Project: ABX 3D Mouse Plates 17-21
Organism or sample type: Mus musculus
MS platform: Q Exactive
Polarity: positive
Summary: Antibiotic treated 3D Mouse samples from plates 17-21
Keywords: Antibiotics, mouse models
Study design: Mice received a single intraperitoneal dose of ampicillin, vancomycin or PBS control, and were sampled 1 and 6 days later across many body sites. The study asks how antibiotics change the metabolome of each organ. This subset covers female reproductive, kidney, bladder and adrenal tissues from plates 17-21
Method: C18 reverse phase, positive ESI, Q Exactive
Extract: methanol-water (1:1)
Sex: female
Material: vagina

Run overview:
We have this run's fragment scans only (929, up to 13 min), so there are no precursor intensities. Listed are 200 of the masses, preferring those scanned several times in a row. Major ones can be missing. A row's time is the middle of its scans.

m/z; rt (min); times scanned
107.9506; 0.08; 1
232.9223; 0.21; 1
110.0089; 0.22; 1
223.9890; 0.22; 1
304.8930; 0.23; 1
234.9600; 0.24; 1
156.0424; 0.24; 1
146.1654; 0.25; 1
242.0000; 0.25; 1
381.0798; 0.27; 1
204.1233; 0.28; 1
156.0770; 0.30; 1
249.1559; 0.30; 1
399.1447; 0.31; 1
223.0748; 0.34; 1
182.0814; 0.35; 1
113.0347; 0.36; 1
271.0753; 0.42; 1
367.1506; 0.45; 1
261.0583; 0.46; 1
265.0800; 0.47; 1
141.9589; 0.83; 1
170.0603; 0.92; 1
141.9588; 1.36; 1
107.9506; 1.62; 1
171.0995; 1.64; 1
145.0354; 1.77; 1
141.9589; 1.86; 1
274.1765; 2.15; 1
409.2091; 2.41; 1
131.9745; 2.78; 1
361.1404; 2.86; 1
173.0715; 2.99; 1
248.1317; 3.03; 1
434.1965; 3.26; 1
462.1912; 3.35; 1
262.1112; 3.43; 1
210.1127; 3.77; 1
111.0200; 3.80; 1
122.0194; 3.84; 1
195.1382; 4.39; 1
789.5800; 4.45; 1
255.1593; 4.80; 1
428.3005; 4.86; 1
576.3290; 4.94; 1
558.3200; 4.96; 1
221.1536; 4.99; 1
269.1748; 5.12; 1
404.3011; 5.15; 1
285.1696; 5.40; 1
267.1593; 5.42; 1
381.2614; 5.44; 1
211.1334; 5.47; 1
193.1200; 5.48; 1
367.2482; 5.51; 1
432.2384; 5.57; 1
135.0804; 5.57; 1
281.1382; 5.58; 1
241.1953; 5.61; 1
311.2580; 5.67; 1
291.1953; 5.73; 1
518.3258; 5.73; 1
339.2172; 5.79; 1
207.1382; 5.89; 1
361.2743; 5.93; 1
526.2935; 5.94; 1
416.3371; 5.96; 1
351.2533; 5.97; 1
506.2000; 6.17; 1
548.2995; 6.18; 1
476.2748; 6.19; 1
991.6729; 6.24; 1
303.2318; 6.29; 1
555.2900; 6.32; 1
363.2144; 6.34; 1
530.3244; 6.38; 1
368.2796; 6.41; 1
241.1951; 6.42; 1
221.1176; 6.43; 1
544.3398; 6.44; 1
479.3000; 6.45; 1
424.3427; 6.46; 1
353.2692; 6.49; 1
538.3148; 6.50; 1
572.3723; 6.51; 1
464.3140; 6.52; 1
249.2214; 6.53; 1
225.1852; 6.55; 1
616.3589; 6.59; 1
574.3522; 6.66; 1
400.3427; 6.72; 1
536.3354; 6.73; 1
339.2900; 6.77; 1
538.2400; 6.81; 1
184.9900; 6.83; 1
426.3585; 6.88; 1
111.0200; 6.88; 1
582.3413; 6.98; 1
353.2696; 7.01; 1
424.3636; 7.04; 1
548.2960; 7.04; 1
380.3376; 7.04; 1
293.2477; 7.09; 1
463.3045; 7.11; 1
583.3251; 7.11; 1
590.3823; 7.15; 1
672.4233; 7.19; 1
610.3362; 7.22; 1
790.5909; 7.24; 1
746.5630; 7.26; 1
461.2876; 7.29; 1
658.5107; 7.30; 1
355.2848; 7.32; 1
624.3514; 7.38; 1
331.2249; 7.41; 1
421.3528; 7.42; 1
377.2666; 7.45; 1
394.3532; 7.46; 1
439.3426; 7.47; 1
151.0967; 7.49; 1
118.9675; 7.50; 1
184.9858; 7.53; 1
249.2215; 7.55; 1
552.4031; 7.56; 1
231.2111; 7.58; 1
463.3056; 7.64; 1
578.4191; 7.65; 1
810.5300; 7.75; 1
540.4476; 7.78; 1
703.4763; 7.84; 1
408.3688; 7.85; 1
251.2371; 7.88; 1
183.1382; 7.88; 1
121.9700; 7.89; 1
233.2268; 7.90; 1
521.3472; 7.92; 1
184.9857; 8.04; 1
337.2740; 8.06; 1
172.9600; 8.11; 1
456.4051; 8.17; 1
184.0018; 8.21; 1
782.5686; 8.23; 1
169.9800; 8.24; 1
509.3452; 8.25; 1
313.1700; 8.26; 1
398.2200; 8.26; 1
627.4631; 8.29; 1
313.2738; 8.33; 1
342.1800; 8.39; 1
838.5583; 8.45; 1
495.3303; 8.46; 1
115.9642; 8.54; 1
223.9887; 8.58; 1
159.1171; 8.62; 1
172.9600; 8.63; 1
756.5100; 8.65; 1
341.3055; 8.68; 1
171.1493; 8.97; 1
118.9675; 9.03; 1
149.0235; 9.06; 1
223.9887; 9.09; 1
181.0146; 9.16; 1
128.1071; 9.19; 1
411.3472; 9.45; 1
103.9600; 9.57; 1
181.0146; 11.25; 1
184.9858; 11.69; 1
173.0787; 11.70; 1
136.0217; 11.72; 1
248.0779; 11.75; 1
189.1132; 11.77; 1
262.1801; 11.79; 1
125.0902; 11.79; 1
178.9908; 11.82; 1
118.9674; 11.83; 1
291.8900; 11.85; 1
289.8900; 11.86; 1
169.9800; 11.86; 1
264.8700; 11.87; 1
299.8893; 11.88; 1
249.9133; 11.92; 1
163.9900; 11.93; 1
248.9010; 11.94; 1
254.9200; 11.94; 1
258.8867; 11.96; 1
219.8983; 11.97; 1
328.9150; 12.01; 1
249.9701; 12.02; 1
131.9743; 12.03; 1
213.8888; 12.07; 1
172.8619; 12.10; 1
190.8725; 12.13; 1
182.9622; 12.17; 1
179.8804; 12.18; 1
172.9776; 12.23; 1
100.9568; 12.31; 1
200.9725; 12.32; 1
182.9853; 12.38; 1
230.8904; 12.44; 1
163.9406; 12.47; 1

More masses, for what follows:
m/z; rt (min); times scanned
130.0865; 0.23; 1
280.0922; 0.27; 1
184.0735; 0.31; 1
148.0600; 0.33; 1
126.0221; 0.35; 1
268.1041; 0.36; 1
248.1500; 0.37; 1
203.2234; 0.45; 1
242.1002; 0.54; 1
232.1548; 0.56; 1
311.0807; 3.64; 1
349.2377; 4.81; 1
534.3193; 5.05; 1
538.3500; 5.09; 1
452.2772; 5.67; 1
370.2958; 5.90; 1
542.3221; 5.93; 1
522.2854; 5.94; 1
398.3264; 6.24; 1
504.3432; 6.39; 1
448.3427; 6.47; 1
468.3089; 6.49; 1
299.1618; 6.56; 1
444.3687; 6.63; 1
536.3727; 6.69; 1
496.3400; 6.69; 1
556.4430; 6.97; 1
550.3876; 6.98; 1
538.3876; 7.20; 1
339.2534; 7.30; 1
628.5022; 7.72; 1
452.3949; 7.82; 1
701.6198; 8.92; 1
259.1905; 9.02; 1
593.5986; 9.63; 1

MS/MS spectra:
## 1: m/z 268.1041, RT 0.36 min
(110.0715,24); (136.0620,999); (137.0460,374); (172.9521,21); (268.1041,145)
C10H13N5O4, seen as [M+H]+; assigned to Adenosine, Nc1ncnc2c1ncn2C1OC(CO)C(O)C1O.
Peaks:
136.0620 = C5H6N5+ protonated adenine
137.0460 = C5H5N4O+
268.1041 = C10H14N5O4+ precursor
Chance of each structure for C10H13N5O4 [M+H]+:
Adenosine, Nc1ncnc2c1ncn2C1OC(CO)C(O)C1O (0.92)
none of these (0.08)

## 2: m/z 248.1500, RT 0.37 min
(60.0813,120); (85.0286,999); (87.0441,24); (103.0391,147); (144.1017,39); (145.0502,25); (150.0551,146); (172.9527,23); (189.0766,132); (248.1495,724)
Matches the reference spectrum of CAR 4:0;O: C11H21NO5, ion [M+H]+.
Peaks:
60.0813 = C3H10N+
85.0286 = C4H5O2+
103.0391 = C4H7O3+
144.1017 = C7H14NO2+
189.0766 = C8H13O5+
248.1495 = C11H22NO5+ precursor

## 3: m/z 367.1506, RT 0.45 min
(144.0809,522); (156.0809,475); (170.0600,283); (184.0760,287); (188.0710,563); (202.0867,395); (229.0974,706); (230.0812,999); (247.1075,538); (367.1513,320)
[M+H]+ of C17H22N2O7; probably 1-beta-D-Glucopyranosyl-L-tryptophan, NC(Cc1cn(C2OC(CO)C(O)C(O)C2O)c2ccccc12)C(=O)O or a near isomer.
Peaks:
144.0809 = C10H10N+
156.0809 = C11H10N+
170.0600 = C11H8NO+
184.0760 = C12H10NO+
188.0710 = C11H10NO2+
202.0867 = C12H12NO2+
229.0974 = C13H13N2O2+
230.0812 = C13H12NO3+
247.1075 = C13H15N2O3+
367.1513 = C17H23N2O7+ precursor

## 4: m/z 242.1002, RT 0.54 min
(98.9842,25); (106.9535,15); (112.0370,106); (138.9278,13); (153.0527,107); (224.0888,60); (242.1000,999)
Likely pantothenic acid, CC(C)(CO)C(O)C(=O)NCCC(=O)O (C9H17NO5, [M+Na]+).
Peaks:
112.0370 = C3H7NNaO2+
153.0527 = C6H10NaO3+
224.0888 = C9H15NNaO4+
242.1000 = C9H17NNaO5+ precursor
Chance of each structure for C9H17NO5 [M+Na]+:
pantothenic acid, CC(C)(CO)C(O)C(=O)NCCC(=O)O (0.84)
none of these (0.16)

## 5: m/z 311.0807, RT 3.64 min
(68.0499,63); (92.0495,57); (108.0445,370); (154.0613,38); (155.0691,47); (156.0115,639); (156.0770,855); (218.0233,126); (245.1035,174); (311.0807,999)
Level 2: Sulfadimethoxine | C12H14N4O4S | [M+H]+ | O=S(=O)(Nc1cc(OC)nc(OC)n1)c1ccc(N)cc1 Alternative with the same formula: Sulfadoxine (COc1ncnc(NS(=O)(=O)c2ccc(N)cc2)c1OC).
Peaks:
92.0495 = C6H6N+
108.0445 = C6H6NO+
154.0613 = C6H8N3O2+
156.0115 = C6H6NO2S+
156.0770 = C6H10N3O2+
218.0233 = C6H8N3O4S+
245.1035 = C12H13N4O2+
311.0807 = C12H15N4O4S+ precursor

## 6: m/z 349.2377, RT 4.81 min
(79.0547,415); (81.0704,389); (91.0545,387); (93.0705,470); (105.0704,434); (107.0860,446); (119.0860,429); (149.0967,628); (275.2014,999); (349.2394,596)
A weak lead: MG 18:4;O, C21H34O5, [M+H-H2O]+.
Peaks:
79.0547 = C6H7+
81.0704 = C6H9+
91.0545 = C7H7+
93.0705 = C7H9+
105.0704 = C8H9+
107.0860 = C8H11+
119.0860 = C9H11+
149.0967 = C10H13O+
275.2014 = C18H27O2+
349.2394 = C21H33O4+ precursor

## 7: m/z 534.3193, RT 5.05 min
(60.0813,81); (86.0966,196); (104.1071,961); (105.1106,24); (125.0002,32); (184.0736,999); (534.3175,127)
Probably PC 18:2, C26H48NO8P, as [M+H]+.
Peaks:
60.0813 = C3H10N+
86.0966 = C5H12N+
104.1071 = C5H14NO+
184.0736 = C5H15NO4P+
534.3175 = C26H49NO8P+ precursor

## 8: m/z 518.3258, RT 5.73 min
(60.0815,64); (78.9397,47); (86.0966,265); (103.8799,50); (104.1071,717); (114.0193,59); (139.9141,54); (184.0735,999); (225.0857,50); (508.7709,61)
[M+H]+ of LPC 18:3, C26H48NO7P (rule-based lipid annotation).
Peaks:
60.0815 = C3H10N+
86.0966 = C5H12N+
104.1071 = C5H14NO+
114.0193 = C4H4NO3+
184.0735 = C5H15NO4P+

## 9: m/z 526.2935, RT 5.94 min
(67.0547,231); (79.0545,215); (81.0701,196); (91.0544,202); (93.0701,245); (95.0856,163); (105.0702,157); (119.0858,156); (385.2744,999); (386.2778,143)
lysophosphatidylethanolamine; LPE 22:6; C27H44NO7P; [M+H]+.
Peaks:
67.0547 = C5H7+
79.0545 = C6H7+
81.0701 = C6H9+
91.0544 = C7H7+
93.0701 = C7H9+
95.0856 = C7H11+
105.0702 = C8H9+
119.0858 = C9H11+
385.2744 = C25H37O3+

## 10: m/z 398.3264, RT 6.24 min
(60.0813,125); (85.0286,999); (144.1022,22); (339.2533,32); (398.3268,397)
Level 3: CAR 16:1 | C23H43NO4 | [M+H]+. The chain is known only by its carbons and double bonds.
Peaks:
60.0813 = C3H10N+
85.0286 = C4H5O2+
398.3268 = C23H44NO4+ precursor

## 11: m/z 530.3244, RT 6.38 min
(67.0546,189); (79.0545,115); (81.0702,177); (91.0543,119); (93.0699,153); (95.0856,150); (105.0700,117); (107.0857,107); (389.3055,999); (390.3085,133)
Lipid: LPE 22:4 (C27H48NO7P, [M+H]+).
Peaks:
67.0546 = C5H7+
79.0545 = C6H7+
81.0702 = C6H9+
91.0543 = C7H7+
93.0699 = C7H9+
95.0856 = C7H11+
105.0700 = C8H9+
107.0857 = C8H11+
389.3055 = C25H41O3+

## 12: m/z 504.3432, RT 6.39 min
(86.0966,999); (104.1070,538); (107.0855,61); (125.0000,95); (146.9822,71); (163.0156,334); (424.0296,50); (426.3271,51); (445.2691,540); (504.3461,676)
A weak lead: LPC O-16:0, C24H52NO6P, [M+Na]+.
Peaks:
86.0966 = C5H12N+
104.1070 = C5H14NO+
107.0855 = C8H11+
146.9822 = C2H5NaO4P+
445.2691 = C21H43NaO6P+
504.3461 = C24H52NNaO6P+ precursor

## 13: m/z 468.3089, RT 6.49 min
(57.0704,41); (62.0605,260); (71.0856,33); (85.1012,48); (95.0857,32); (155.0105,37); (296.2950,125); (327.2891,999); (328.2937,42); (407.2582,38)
Lipid: LPE 17:0 (C22H46NO7P, [M+H]+).
Peaks:
57.0704 = C4H9+
62.0605 = C2H8NO+
85.1012 = C6H13+
296.2950 = C19H38NO+
327.2891 = C20H39O3+

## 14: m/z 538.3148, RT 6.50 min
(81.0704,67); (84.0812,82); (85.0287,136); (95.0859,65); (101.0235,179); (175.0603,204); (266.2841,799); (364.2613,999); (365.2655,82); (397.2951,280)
A weak lead: PE O-20:2;O2, C25H48NO9P, [M+H]+.
Peaks:
81.0704 = C6H9+
84.0812 = C5H10N+
85.0287 = C4H5O2+
95.0859 = C7H11+
101.0235 = C4H5O3+
175.0603 = C7H11O5+
266.2841 = C18H36N+
364.2613 = C18H39NO4P+
397.2951 = C23H41O5+

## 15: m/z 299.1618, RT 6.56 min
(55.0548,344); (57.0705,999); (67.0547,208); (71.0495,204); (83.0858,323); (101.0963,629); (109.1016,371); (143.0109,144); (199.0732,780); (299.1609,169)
Neutral formula C12H27O6P ([M+H]+); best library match Bis(2-butoxyethyl) hydrogen phosphate, SMILES CCCCOCCOP(=O)(O)OCCOCCCC.
Peaks:
55.0548 = C4H7+
57.0705 = C4H9+
83.0858 = C6H11+
101.0963 = C6H13O+
143.0109 = C2H8O5P+
199.0732 = C6H16O5P+
299.1609 = C12H28O6P+ precursor

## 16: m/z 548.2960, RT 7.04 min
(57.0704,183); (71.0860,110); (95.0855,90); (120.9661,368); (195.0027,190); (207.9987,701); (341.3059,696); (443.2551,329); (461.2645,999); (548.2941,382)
A weak lead: LPS 18:0, C24H48NO9P, [M+Na]+.
Peaks:
57.0704 = C4H9+
71.0860 = C5H11+
95.0855 = C7H11+
195.0027 = C3H9NaO6P+
207.9987 = C3H8NNaO6P+
341.3059 = C21H41O3+
461.2645 = C21H43NaO7P+
548.2941 = C24H48NNaO9P+ precursor

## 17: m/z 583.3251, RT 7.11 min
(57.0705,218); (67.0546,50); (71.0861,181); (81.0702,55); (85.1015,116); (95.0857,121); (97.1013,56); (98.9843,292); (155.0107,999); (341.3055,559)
Probably LPI 18:0, C27H53O12P, as [M+H-H2O]+.
Peaks:
57.0705 = C4H9+
67.0546 = C5H7+
71.0861 = C5H11+
81.0702 = C6H9+
85.1015 = C6H13+
95.0857 = C7H11+
97.1013 = C7H13+
98.9843 = H4O4P+
155.0107 = C3H8O5P+
341.3055 = C21H41O3+

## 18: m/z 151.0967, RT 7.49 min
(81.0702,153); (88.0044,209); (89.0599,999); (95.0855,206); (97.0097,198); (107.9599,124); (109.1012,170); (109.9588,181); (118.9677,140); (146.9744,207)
Likely Triethylene glycol, OCCOCCOCCO (C6H14O4, [M+H]+).

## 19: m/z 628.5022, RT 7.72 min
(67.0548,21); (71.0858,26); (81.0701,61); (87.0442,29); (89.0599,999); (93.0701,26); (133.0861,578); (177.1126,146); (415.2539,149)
Tentatively CCCCCCCCCCCCCCOCCOCCOCCOCCOCCOCCOCCOCCOCCO or a related isomer (C32H66O10, [M+NH4]+). Likely class: Organooxygen compounds.
Peaks:
81.0701 = C6H9+
89.0599 = C4H9O2+
133.0861 = C6H13O3+
177.1126 = C8H17O4+
415.2539 = C18H39O10+

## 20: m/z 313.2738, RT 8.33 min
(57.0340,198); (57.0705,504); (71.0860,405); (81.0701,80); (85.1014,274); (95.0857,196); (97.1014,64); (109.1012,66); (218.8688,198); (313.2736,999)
Probably MG 16:0, C19H38O4, as [M+H-H2O]+.
Peaks:
57.0340 = C3H5O+
57.0705 = C4H9+
71.0860 = C5H11+
81.0701 = C6H9+
85.1014 = C6H13+
95.0857 = C7H11+
97.1014 = C7H13+
109.1012 = C8H13+
313.2736 = C19H37O3+ precursor

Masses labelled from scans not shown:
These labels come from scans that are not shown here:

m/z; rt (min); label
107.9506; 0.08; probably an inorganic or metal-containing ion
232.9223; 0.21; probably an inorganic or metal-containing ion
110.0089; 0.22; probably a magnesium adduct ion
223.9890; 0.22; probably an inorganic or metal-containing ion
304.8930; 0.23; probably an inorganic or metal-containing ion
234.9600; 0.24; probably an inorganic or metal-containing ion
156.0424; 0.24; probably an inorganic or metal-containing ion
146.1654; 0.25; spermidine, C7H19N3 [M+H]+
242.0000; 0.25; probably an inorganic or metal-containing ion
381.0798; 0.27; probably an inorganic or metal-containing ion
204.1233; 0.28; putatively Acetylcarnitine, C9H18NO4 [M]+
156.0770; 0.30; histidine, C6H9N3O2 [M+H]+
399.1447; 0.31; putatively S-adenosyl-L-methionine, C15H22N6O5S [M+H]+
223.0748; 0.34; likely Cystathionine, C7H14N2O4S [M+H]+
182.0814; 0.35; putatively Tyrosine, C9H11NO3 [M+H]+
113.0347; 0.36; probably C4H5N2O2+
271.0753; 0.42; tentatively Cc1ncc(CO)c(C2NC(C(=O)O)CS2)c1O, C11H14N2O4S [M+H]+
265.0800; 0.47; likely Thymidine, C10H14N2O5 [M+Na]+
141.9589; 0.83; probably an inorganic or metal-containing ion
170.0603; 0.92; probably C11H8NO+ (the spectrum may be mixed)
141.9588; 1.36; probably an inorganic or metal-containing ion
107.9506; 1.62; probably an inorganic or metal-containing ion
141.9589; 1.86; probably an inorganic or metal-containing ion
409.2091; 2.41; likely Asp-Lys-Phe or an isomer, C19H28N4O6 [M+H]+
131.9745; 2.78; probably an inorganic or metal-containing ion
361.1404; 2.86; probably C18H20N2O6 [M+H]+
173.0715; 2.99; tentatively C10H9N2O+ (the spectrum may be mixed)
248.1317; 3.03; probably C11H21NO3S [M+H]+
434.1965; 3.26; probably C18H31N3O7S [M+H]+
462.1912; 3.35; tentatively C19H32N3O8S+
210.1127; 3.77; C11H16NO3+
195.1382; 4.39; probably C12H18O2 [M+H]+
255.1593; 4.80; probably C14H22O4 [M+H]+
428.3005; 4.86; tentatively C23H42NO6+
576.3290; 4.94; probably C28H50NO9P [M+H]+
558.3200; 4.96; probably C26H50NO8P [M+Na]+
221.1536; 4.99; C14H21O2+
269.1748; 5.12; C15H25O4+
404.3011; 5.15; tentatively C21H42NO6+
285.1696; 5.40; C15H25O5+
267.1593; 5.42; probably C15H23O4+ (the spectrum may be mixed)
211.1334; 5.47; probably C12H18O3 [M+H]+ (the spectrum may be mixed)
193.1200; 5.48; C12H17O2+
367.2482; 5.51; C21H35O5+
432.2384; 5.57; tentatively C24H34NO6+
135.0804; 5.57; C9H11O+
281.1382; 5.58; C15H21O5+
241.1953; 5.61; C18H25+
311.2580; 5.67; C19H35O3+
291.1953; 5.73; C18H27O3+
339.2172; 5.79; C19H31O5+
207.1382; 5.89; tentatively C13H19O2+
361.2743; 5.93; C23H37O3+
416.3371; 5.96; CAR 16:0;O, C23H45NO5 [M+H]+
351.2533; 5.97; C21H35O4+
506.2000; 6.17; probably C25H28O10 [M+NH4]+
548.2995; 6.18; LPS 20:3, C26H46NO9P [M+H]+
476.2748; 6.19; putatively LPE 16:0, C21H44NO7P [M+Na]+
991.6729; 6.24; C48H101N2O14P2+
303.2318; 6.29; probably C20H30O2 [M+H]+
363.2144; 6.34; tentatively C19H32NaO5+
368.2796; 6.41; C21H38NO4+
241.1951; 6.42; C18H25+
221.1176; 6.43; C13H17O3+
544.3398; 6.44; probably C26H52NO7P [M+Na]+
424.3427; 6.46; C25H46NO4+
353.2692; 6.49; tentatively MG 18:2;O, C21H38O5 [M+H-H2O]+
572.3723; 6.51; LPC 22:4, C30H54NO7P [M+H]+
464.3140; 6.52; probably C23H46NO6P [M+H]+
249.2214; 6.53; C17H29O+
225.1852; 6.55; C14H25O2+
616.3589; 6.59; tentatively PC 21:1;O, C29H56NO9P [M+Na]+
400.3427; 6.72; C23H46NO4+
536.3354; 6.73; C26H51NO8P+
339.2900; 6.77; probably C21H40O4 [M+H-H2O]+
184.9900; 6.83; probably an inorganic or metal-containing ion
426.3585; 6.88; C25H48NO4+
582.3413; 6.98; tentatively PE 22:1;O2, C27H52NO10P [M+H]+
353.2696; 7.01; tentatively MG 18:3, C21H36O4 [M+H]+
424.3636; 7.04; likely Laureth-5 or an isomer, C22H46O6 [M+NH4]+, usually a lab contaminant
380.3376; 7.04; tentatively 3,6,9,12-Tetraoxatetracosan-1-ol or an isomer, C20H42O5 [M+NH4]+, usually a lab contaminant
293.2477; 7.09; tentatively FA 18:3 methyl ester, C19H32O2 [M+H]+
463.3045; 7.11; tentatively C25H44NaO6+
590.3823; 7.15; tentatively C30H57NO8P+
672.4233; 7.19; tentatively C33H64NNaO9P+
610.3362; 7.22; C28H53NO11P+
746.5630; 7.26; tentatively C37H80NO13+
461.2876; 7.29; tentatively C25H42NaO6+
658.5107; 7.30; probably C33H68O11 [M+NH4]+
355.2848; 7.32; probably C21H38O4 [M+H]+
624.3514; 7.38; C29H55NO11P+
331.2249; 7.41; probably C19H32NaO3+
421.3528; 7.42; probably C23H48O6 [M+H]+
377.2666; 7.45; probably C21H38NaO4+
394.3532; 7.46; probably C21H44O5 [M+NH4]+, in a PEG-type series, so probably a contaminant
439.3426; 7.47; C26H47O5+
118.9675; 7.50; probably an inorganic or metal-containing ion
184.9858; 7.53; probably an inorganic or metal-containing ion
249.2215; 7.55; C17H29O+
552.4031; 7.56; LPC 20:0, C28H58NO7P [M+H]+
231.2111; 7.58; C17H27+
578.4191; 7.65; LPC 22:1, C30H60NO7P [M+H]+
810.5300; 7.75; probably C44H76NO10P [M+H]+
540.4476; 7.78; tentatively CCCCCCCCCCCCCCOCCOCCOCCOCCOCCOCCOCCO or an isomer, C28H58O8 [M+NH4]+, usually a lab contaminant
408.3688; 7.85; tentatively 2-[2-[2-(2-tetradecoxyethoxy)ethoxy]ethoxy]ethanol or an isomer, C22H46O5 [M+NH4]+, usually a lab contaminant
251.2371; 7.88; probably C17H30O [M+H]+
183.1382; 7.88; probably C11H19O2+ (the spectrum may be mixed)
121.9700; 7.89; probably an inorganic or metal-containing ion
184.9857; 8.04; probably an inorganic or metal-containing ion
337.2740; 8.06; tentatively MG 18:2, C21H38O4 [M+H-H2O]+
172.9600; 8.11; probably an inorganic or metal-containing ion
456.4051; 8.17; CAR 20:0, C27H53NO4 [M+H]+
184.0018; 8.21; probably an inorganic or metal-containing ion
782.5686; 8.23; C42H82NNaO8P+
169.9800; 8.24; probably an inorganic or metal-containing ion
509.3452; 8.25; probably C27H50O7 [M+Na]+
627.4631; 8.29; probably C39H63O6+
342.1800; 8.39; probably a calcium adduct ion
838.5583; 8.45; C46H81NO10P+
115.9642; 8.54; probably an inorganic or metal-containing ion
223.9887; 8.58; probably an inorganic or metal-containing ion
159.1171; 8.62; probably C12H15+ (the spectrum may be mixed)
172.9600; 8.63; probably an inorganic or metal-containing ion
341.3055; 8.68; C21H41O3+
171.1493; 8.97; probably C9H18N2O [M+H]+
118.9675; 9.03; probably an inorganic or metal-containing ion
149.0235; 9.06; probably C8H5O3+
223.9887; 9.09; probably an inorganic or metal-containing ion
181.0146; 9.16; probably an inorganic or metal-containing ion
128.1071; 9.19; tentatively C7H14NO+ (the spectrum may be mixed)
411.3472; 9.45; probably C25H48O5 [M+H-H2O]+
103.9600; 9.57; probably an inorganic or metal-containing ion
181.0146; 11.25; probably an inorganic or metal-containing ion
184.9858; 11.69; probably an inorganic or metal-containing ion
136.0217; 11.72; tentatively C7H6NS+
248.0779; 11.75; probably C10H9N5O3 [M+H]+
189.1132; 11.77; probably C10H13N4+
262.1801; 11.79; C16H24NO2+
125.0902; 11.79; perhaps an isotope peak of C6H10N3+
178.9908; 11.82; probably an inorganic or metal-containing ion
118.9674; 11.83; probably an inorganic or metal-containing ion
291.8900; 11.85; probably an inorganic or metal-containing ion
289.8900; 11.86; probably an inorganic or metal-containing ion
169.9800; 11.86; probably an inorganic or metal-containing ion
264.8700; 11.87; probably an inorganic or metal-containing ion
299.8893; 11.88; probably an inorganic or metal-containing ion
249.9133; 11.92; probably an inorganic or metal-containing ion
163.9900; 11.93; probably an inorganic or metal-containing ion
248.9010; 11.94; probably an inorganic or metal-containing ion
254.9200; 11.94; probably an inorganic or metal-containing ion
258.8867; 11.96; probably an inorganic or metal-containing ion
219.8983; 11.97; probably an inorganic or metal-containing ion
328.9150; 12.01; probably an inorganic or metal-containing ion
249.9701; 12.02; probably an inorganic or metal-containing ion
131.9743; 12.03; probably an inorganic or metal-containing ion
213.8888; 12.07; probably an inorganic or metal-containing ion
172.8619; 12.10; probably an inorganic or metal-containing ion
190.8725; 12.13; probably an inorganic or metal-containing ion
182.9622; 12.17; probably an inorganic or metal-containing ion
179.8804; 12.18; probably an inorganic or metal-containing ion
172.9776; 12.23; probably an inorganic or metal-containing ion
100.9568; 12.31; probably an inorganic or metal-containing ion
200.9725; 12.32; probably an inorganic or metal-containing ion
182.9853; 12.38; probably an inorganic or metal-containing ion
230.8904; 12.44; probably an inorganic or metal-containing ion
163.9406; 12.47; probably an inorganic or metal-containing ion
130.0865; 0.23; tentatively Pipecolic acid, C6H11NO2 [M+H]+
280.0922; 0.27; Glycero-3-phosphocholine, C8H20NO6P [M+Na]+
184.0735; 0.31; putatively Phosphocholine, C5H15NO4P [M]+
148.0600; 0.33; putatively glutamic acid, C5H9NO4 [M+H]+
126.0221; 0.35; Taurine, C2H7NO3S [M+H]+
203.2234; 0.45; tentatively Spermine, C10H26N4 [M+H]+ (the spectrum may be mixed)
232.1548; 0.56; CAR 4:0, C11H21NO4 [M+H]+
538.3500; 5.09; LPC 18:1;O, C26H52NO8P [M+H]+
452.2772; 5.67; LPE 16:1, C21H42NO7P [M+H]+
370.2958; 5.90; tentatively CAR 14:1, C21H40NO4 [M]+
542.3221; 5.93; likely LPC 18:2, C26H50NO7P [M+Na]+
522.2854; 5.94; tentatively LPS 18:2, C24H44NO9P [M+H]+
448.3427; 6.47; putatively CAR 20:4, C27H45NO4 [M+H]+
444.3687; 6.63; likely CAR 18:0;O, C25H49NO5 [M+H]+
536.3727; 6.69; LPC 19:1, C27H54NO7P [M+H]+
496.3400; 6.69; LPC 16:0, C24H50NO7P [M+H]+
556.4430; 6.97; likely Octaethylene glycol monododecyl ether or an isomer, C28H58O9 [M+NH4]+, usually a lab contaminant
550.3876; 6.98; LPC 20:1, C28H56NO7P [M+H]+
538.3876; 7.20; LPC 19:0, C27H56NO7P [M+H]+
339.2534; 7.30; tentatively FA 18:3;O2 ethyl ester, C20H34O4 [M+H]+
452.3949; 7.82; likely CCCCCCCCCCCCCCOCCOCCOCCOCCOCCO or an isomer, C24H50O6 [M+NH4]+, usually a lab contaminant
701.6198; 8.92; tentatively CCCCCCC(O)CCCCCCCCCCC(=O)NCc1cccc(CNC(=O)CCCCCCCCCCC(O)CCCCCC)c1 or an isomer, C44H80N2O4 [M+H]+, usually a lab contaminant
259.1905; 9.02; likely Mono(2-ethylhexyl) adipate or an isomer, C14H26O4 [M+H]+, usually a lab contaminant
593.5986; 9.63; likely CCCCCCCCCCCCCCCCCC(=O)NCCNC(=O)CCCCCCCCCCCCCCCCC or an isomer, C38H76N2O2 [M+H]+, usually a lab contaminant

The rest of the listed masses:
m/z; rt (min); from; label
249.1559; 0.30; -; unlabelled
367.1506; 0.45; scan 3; likely 1-beta-D-Glucopyranosyl-L-tryptophan or an isomer, C17H22N2O7 [M+H]+
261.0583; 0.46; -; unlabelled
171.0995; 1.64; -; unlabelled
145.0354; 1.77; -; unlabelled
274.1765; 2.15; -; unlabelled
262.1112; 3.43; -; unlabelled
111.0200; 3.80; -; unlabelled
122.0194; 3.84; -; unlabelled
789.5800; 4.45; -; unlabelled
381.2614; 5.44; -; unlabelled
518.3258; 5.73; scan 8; LPC 18:3, C26H48NO7P [M+H]+
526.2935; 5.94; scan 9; LPE 22:6, C27H44NO7P [M+H]+
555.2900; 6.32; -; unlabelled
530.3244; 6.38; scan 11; LPE 22:4, C27H48NO7P [M+H]+
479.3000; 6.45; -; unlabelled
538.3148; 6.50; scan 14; tentatively PE O-20:2;O2, C25H48NO9P [M+H]+
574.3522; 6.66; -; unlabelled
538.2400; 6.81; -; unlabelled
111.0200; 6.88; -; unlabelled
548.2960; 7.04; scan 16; tentatively LPS 18:0, C24H48NO9P [M+Na]+
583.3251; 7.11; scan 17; likely LPI 18:0, C27H53O12P [M+H-H2O]+
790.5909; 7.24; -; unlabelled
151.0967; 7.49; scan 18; likely Triethylene glycol, C6H14O4 [M+H]+, usually a lab contaminant
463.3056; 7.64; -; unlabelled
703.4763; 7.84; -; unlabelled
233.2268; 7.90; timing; probably [M+H-H2O]+ of the molecule that gives 251.2371 (C17H30O)
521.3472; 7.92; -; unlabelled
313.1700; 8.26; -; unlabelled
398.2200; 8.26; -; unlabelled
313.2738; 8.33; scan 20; likely MG 16:0, C19H38O4 [M+H-H2O]+
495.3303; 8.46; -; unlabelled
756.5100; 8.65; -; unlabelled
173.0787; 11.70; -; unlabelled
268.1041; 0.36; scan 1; Adenosine, C10H13N5O4 [M+H]+
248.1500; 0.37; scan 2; putatively CAR 4:0;O, C11H21NO5 [M+H]+
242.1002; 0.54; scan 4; likely pantothenic acid, C9H17NO5 [M+Na]+
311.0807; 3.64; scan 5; putatively Sulfadimethoxine or an isomer, C12H14N4O4S [M+H]+, often an added standard
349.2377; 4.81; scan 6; tentatively MG 18:4;O, C21H34O5 [M+H-H2O]+
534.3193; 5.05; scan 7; likely PC 18:2, C26H48NO8P [M+H]+
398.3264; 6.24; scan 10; CAR 16:1, C23H43NO4 [M+H]+
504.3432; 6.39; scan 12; tentatively LPC O-16:0, C24H52NO6P [M+Na]+
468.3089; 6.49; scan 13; LPE 17:0, C22H46NO7P [M+H]+
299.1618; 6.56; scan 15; putatively Bis(2-butoxyethyl) hydrogen phosphate, C12H27O6P [M+H]+, usually a lab contaminant
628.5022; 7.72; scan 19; tentatively CCCCCCCCCCCCCCOCCOCCOCCOCCOCCOCCOCCOCCOCCO or an isomer, C32H66O10 [M+NH4]+, usually a lab contaminant

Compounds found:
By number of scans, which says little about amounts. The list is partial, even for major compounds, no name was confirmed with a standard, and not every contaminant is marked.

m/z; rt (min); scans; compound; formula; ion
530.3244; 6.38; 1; LPE 22:4; C27H48NO7P; [M+H]+
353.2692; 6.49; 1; tentatively MG 18:2;O; C21H38O5; [M+H-H2O]+
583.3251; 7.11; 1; likely LPI 18:0; C27H53O12P; [M+H-H2O]+
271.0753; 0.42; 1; tentatively Cc1ncc(CO)c(C2NC(C(=O)O)CS2)c1O; C11H14N2O4S; [M+H]+
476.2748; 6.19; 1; putatively LPE 16:0; C21H44NO7P; [M+Na]+
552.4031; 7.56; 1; LPC 20:0; C28H58NO7P; [M+H]+
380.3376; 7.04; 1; tentatively 3,6,9,12-Tetraoxatetracosan-1-ol or an isomer, usually a lab contaminant; C20H42O5; [M+NH4]+
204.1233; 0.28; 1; putatively Acetylcarnitine; C9H18NO4; [M]+
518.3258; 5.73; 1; LPC 18:3; C26H48NO7P; [M+H]+
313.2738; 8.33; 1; likely MG 16:0; C19H38O4; [M+H-H2O]+
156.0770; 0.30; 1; histidine; C6H9N3O2; [M+H]+
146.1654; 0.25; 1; spermidine; C7H19N3; [M+H]+
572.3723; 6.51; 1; LPC 22:4; C30H54NO7P; [M+H]+
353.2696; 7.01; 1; tentatively MG 18:3; C21H36O4; [M+H]+
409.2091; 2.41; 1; likely Asp-Lys-Phe or an isomer; C19H28N4O6; [M+H]+
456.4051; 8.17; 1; CAR 20:0; C27H53NO4; [M+H]+
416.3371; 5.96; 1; CAR 16:0;O; C23H45NO5; [M+H]+
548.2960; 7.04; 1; tentatively LPS 18:0; C24H48NO9P; [M+Na]+
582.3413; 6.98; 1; tentatively PE 22:1;O2; C27H52NO10P; [M+H]+
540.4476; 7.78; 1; tentatively CCCCCCCCCCCCCCOCCOCCOCCOCCOCCOCCOCCO or an isomer, usually a lab contaminant; C28H58O8; [M+NH4]+
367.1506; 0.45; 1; likely 1-beta-D-Glucopyranosyl-L-tryptophan or an isomer; C17H22N2O7; [M+H]+
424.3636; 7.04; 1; likely Laureth-5 or an isomer, usually a lab contaminant; C22H46O6; [M+NH4]+
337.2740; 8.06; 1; tentatively MG 18:2; C21H38O4; [M+H-H2O]+
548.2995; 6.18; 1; LPS 20:3; C26H46NO9P; [M+H]+
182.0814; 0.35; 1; putatively Tyrosine; C9H11NO3; [M+H]+
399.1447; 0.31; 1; putatively S-adenosyl-L-methionine; C15H22N6O5S; [M+H]+
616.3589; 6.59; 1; tentatively PC 21:1;O; C29H56NO9P; [M+Na]+
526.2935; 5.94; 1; LPE 22:6; C27H44NO7P; [M+H]+
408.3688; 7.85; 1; tentatively 2-[2-[2-(2-tetradecoxyethoxy)ethoxy]ethoxy]ethanol or an isomer, usually a lab contaminant; C22H46O5; [M+NH4]+
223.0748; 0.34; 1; likely Cystathionine; C7H14N2O4S; [M+H]+
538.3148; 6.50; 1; tentatively PE O-20:2;O2; C25H48NO9P; [M+H]+
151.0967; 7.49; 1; likely Triethylene glycol, usually a lab contaminant; C6H14O4; [M+H]+
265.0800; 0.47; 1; likely Thymidine; C10H14N2O5; [M+Na]+
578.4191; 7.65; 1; LPC 22:1; C30H60NO7P; [M+H]+
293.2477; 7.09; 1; tentatively FA 18:3 methyl ester; C19H32O2; [M+H]+
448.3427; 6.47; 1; putatively CAR 20:4; C27H45NO4; [M+H]+
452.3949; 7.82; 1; likely CCCCCCCCCCCCCCOCCOCCOCCOCCOCCO or an isomer, usually a lab contaminant; C24H50O6; [M+NH4]+
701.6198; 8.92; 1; tentatively CCCCCCC(O)CCCCCCCCCCC(=O)NCc1cccc(CNC(=O)CCCCCCCCCCC(O)CCCCCC)c1 or an isomer, usually a lab contaminant; C44H80N2O4; [M+H]+
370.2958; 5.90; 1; tentatively CAR 14:1; C21H40NO4; [M]+
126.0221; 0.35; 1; Taurine; C2H7NO3S; [M+H]+
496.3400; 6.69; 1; LPC 16:0; C24H50NO7P; [M+H]+
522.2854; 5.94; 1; tentatively LPS 18:2; C24H44NO9P; [M+H]+
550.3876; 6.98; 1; LPC 20:1; C28H56NO7P; [M+H]+
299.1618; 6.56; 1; putatively Bis(2-butoxyethyl) hydrogen phosphate, usually a lab contaminant; C12H27O6P; [M+H]+
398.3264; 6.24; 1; CAR 16:1; C23H43NO4; [M+H]+
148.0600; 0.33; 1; putatively glutamic acid; C5H9NO4; [M+H]+
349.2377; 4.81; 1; tentatively MG 18:4;O; C21H34O5; [M+H-H2O]+
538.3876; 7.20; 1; LPC 19:0; C27H56NO7P; [M+H]+
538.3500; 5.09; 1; LPC 18:1;O; C26H52NO8P; [M+H]+
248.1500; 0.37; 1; putatively CAR 4:0;O; C11H21NO5; [M+H]+
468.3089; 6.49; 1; LPE 17:0; C22H46NO7P; [M+H]+
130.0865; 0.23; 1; tentatively Pipecolic acid; C6H11NO2; [M+H]+
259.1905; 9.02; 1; likely Mono(2-ethylhexyl) adipate or an isomer, usually a lab contaminant; C14H26O4; [M+H]+
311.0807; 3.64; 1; putatively Sulfadimethoxine or an isomer, often an added standard; C12H14N4O4S; [M+H]+
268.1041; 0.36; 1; Adenosine; C10H13N5O4; [M+H]+
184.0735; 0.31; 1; putatively Phosphocholine; C5H15NO4P; [M]+
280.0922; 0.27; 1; Glycero-3-phosphocholine; C8H20NO6P; [M+Na]+
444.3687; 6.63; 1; likely CAR 18:0;O; C25H49NO5; [M+H]+
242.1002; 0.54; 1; likely pantothenic acid; C9H17NO5; [M+Na]+
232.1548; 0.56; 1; CAR 4:0; C11H21NO4; [M+H]+
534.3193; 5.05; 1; likely PC 18:2; C26H48NO8P; [M+H]+
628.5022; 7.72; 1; tentatively CCCCCCCCCCCCCCOCCOCCOCCOCCOCCOCCOCCOCCOCCO or an isomer, usually a lab contaminant; C32H66O10; [M+NH4]+
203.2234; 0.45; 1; tentatively Spermine (the spectrum may be mixed); C10H26N4; [M+H]+
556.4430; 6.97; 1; likely Octaethylene glycol monododecyl ether or an isomer, usually a lab contaminant; C28H58O9; [M+NH4]+
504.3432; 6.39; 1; tentatively LPC O-16:0; C24H52NO6P; [M+Na]+
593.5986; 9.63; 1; likely CCCCCCCCCCCCCCCCCC(=O)NCCNC(=O)CCCCCCCCCCCCCCCCC or an isomer, usually a lab contaminant; C38H76N2O2; [M+H]+
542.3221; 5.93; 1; likely LPC 18:2; C26H50NO7P; [M+Na]+
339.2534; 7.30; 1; tentatively FA 18:3;O2 ethyl ester; C20H34O4; [M+H]+
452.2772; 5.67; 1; LPE 16:1; C21H42NO7P; [M+H]+
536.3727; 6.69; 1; LPC 19:1; C27H54NO7P; [M+H]+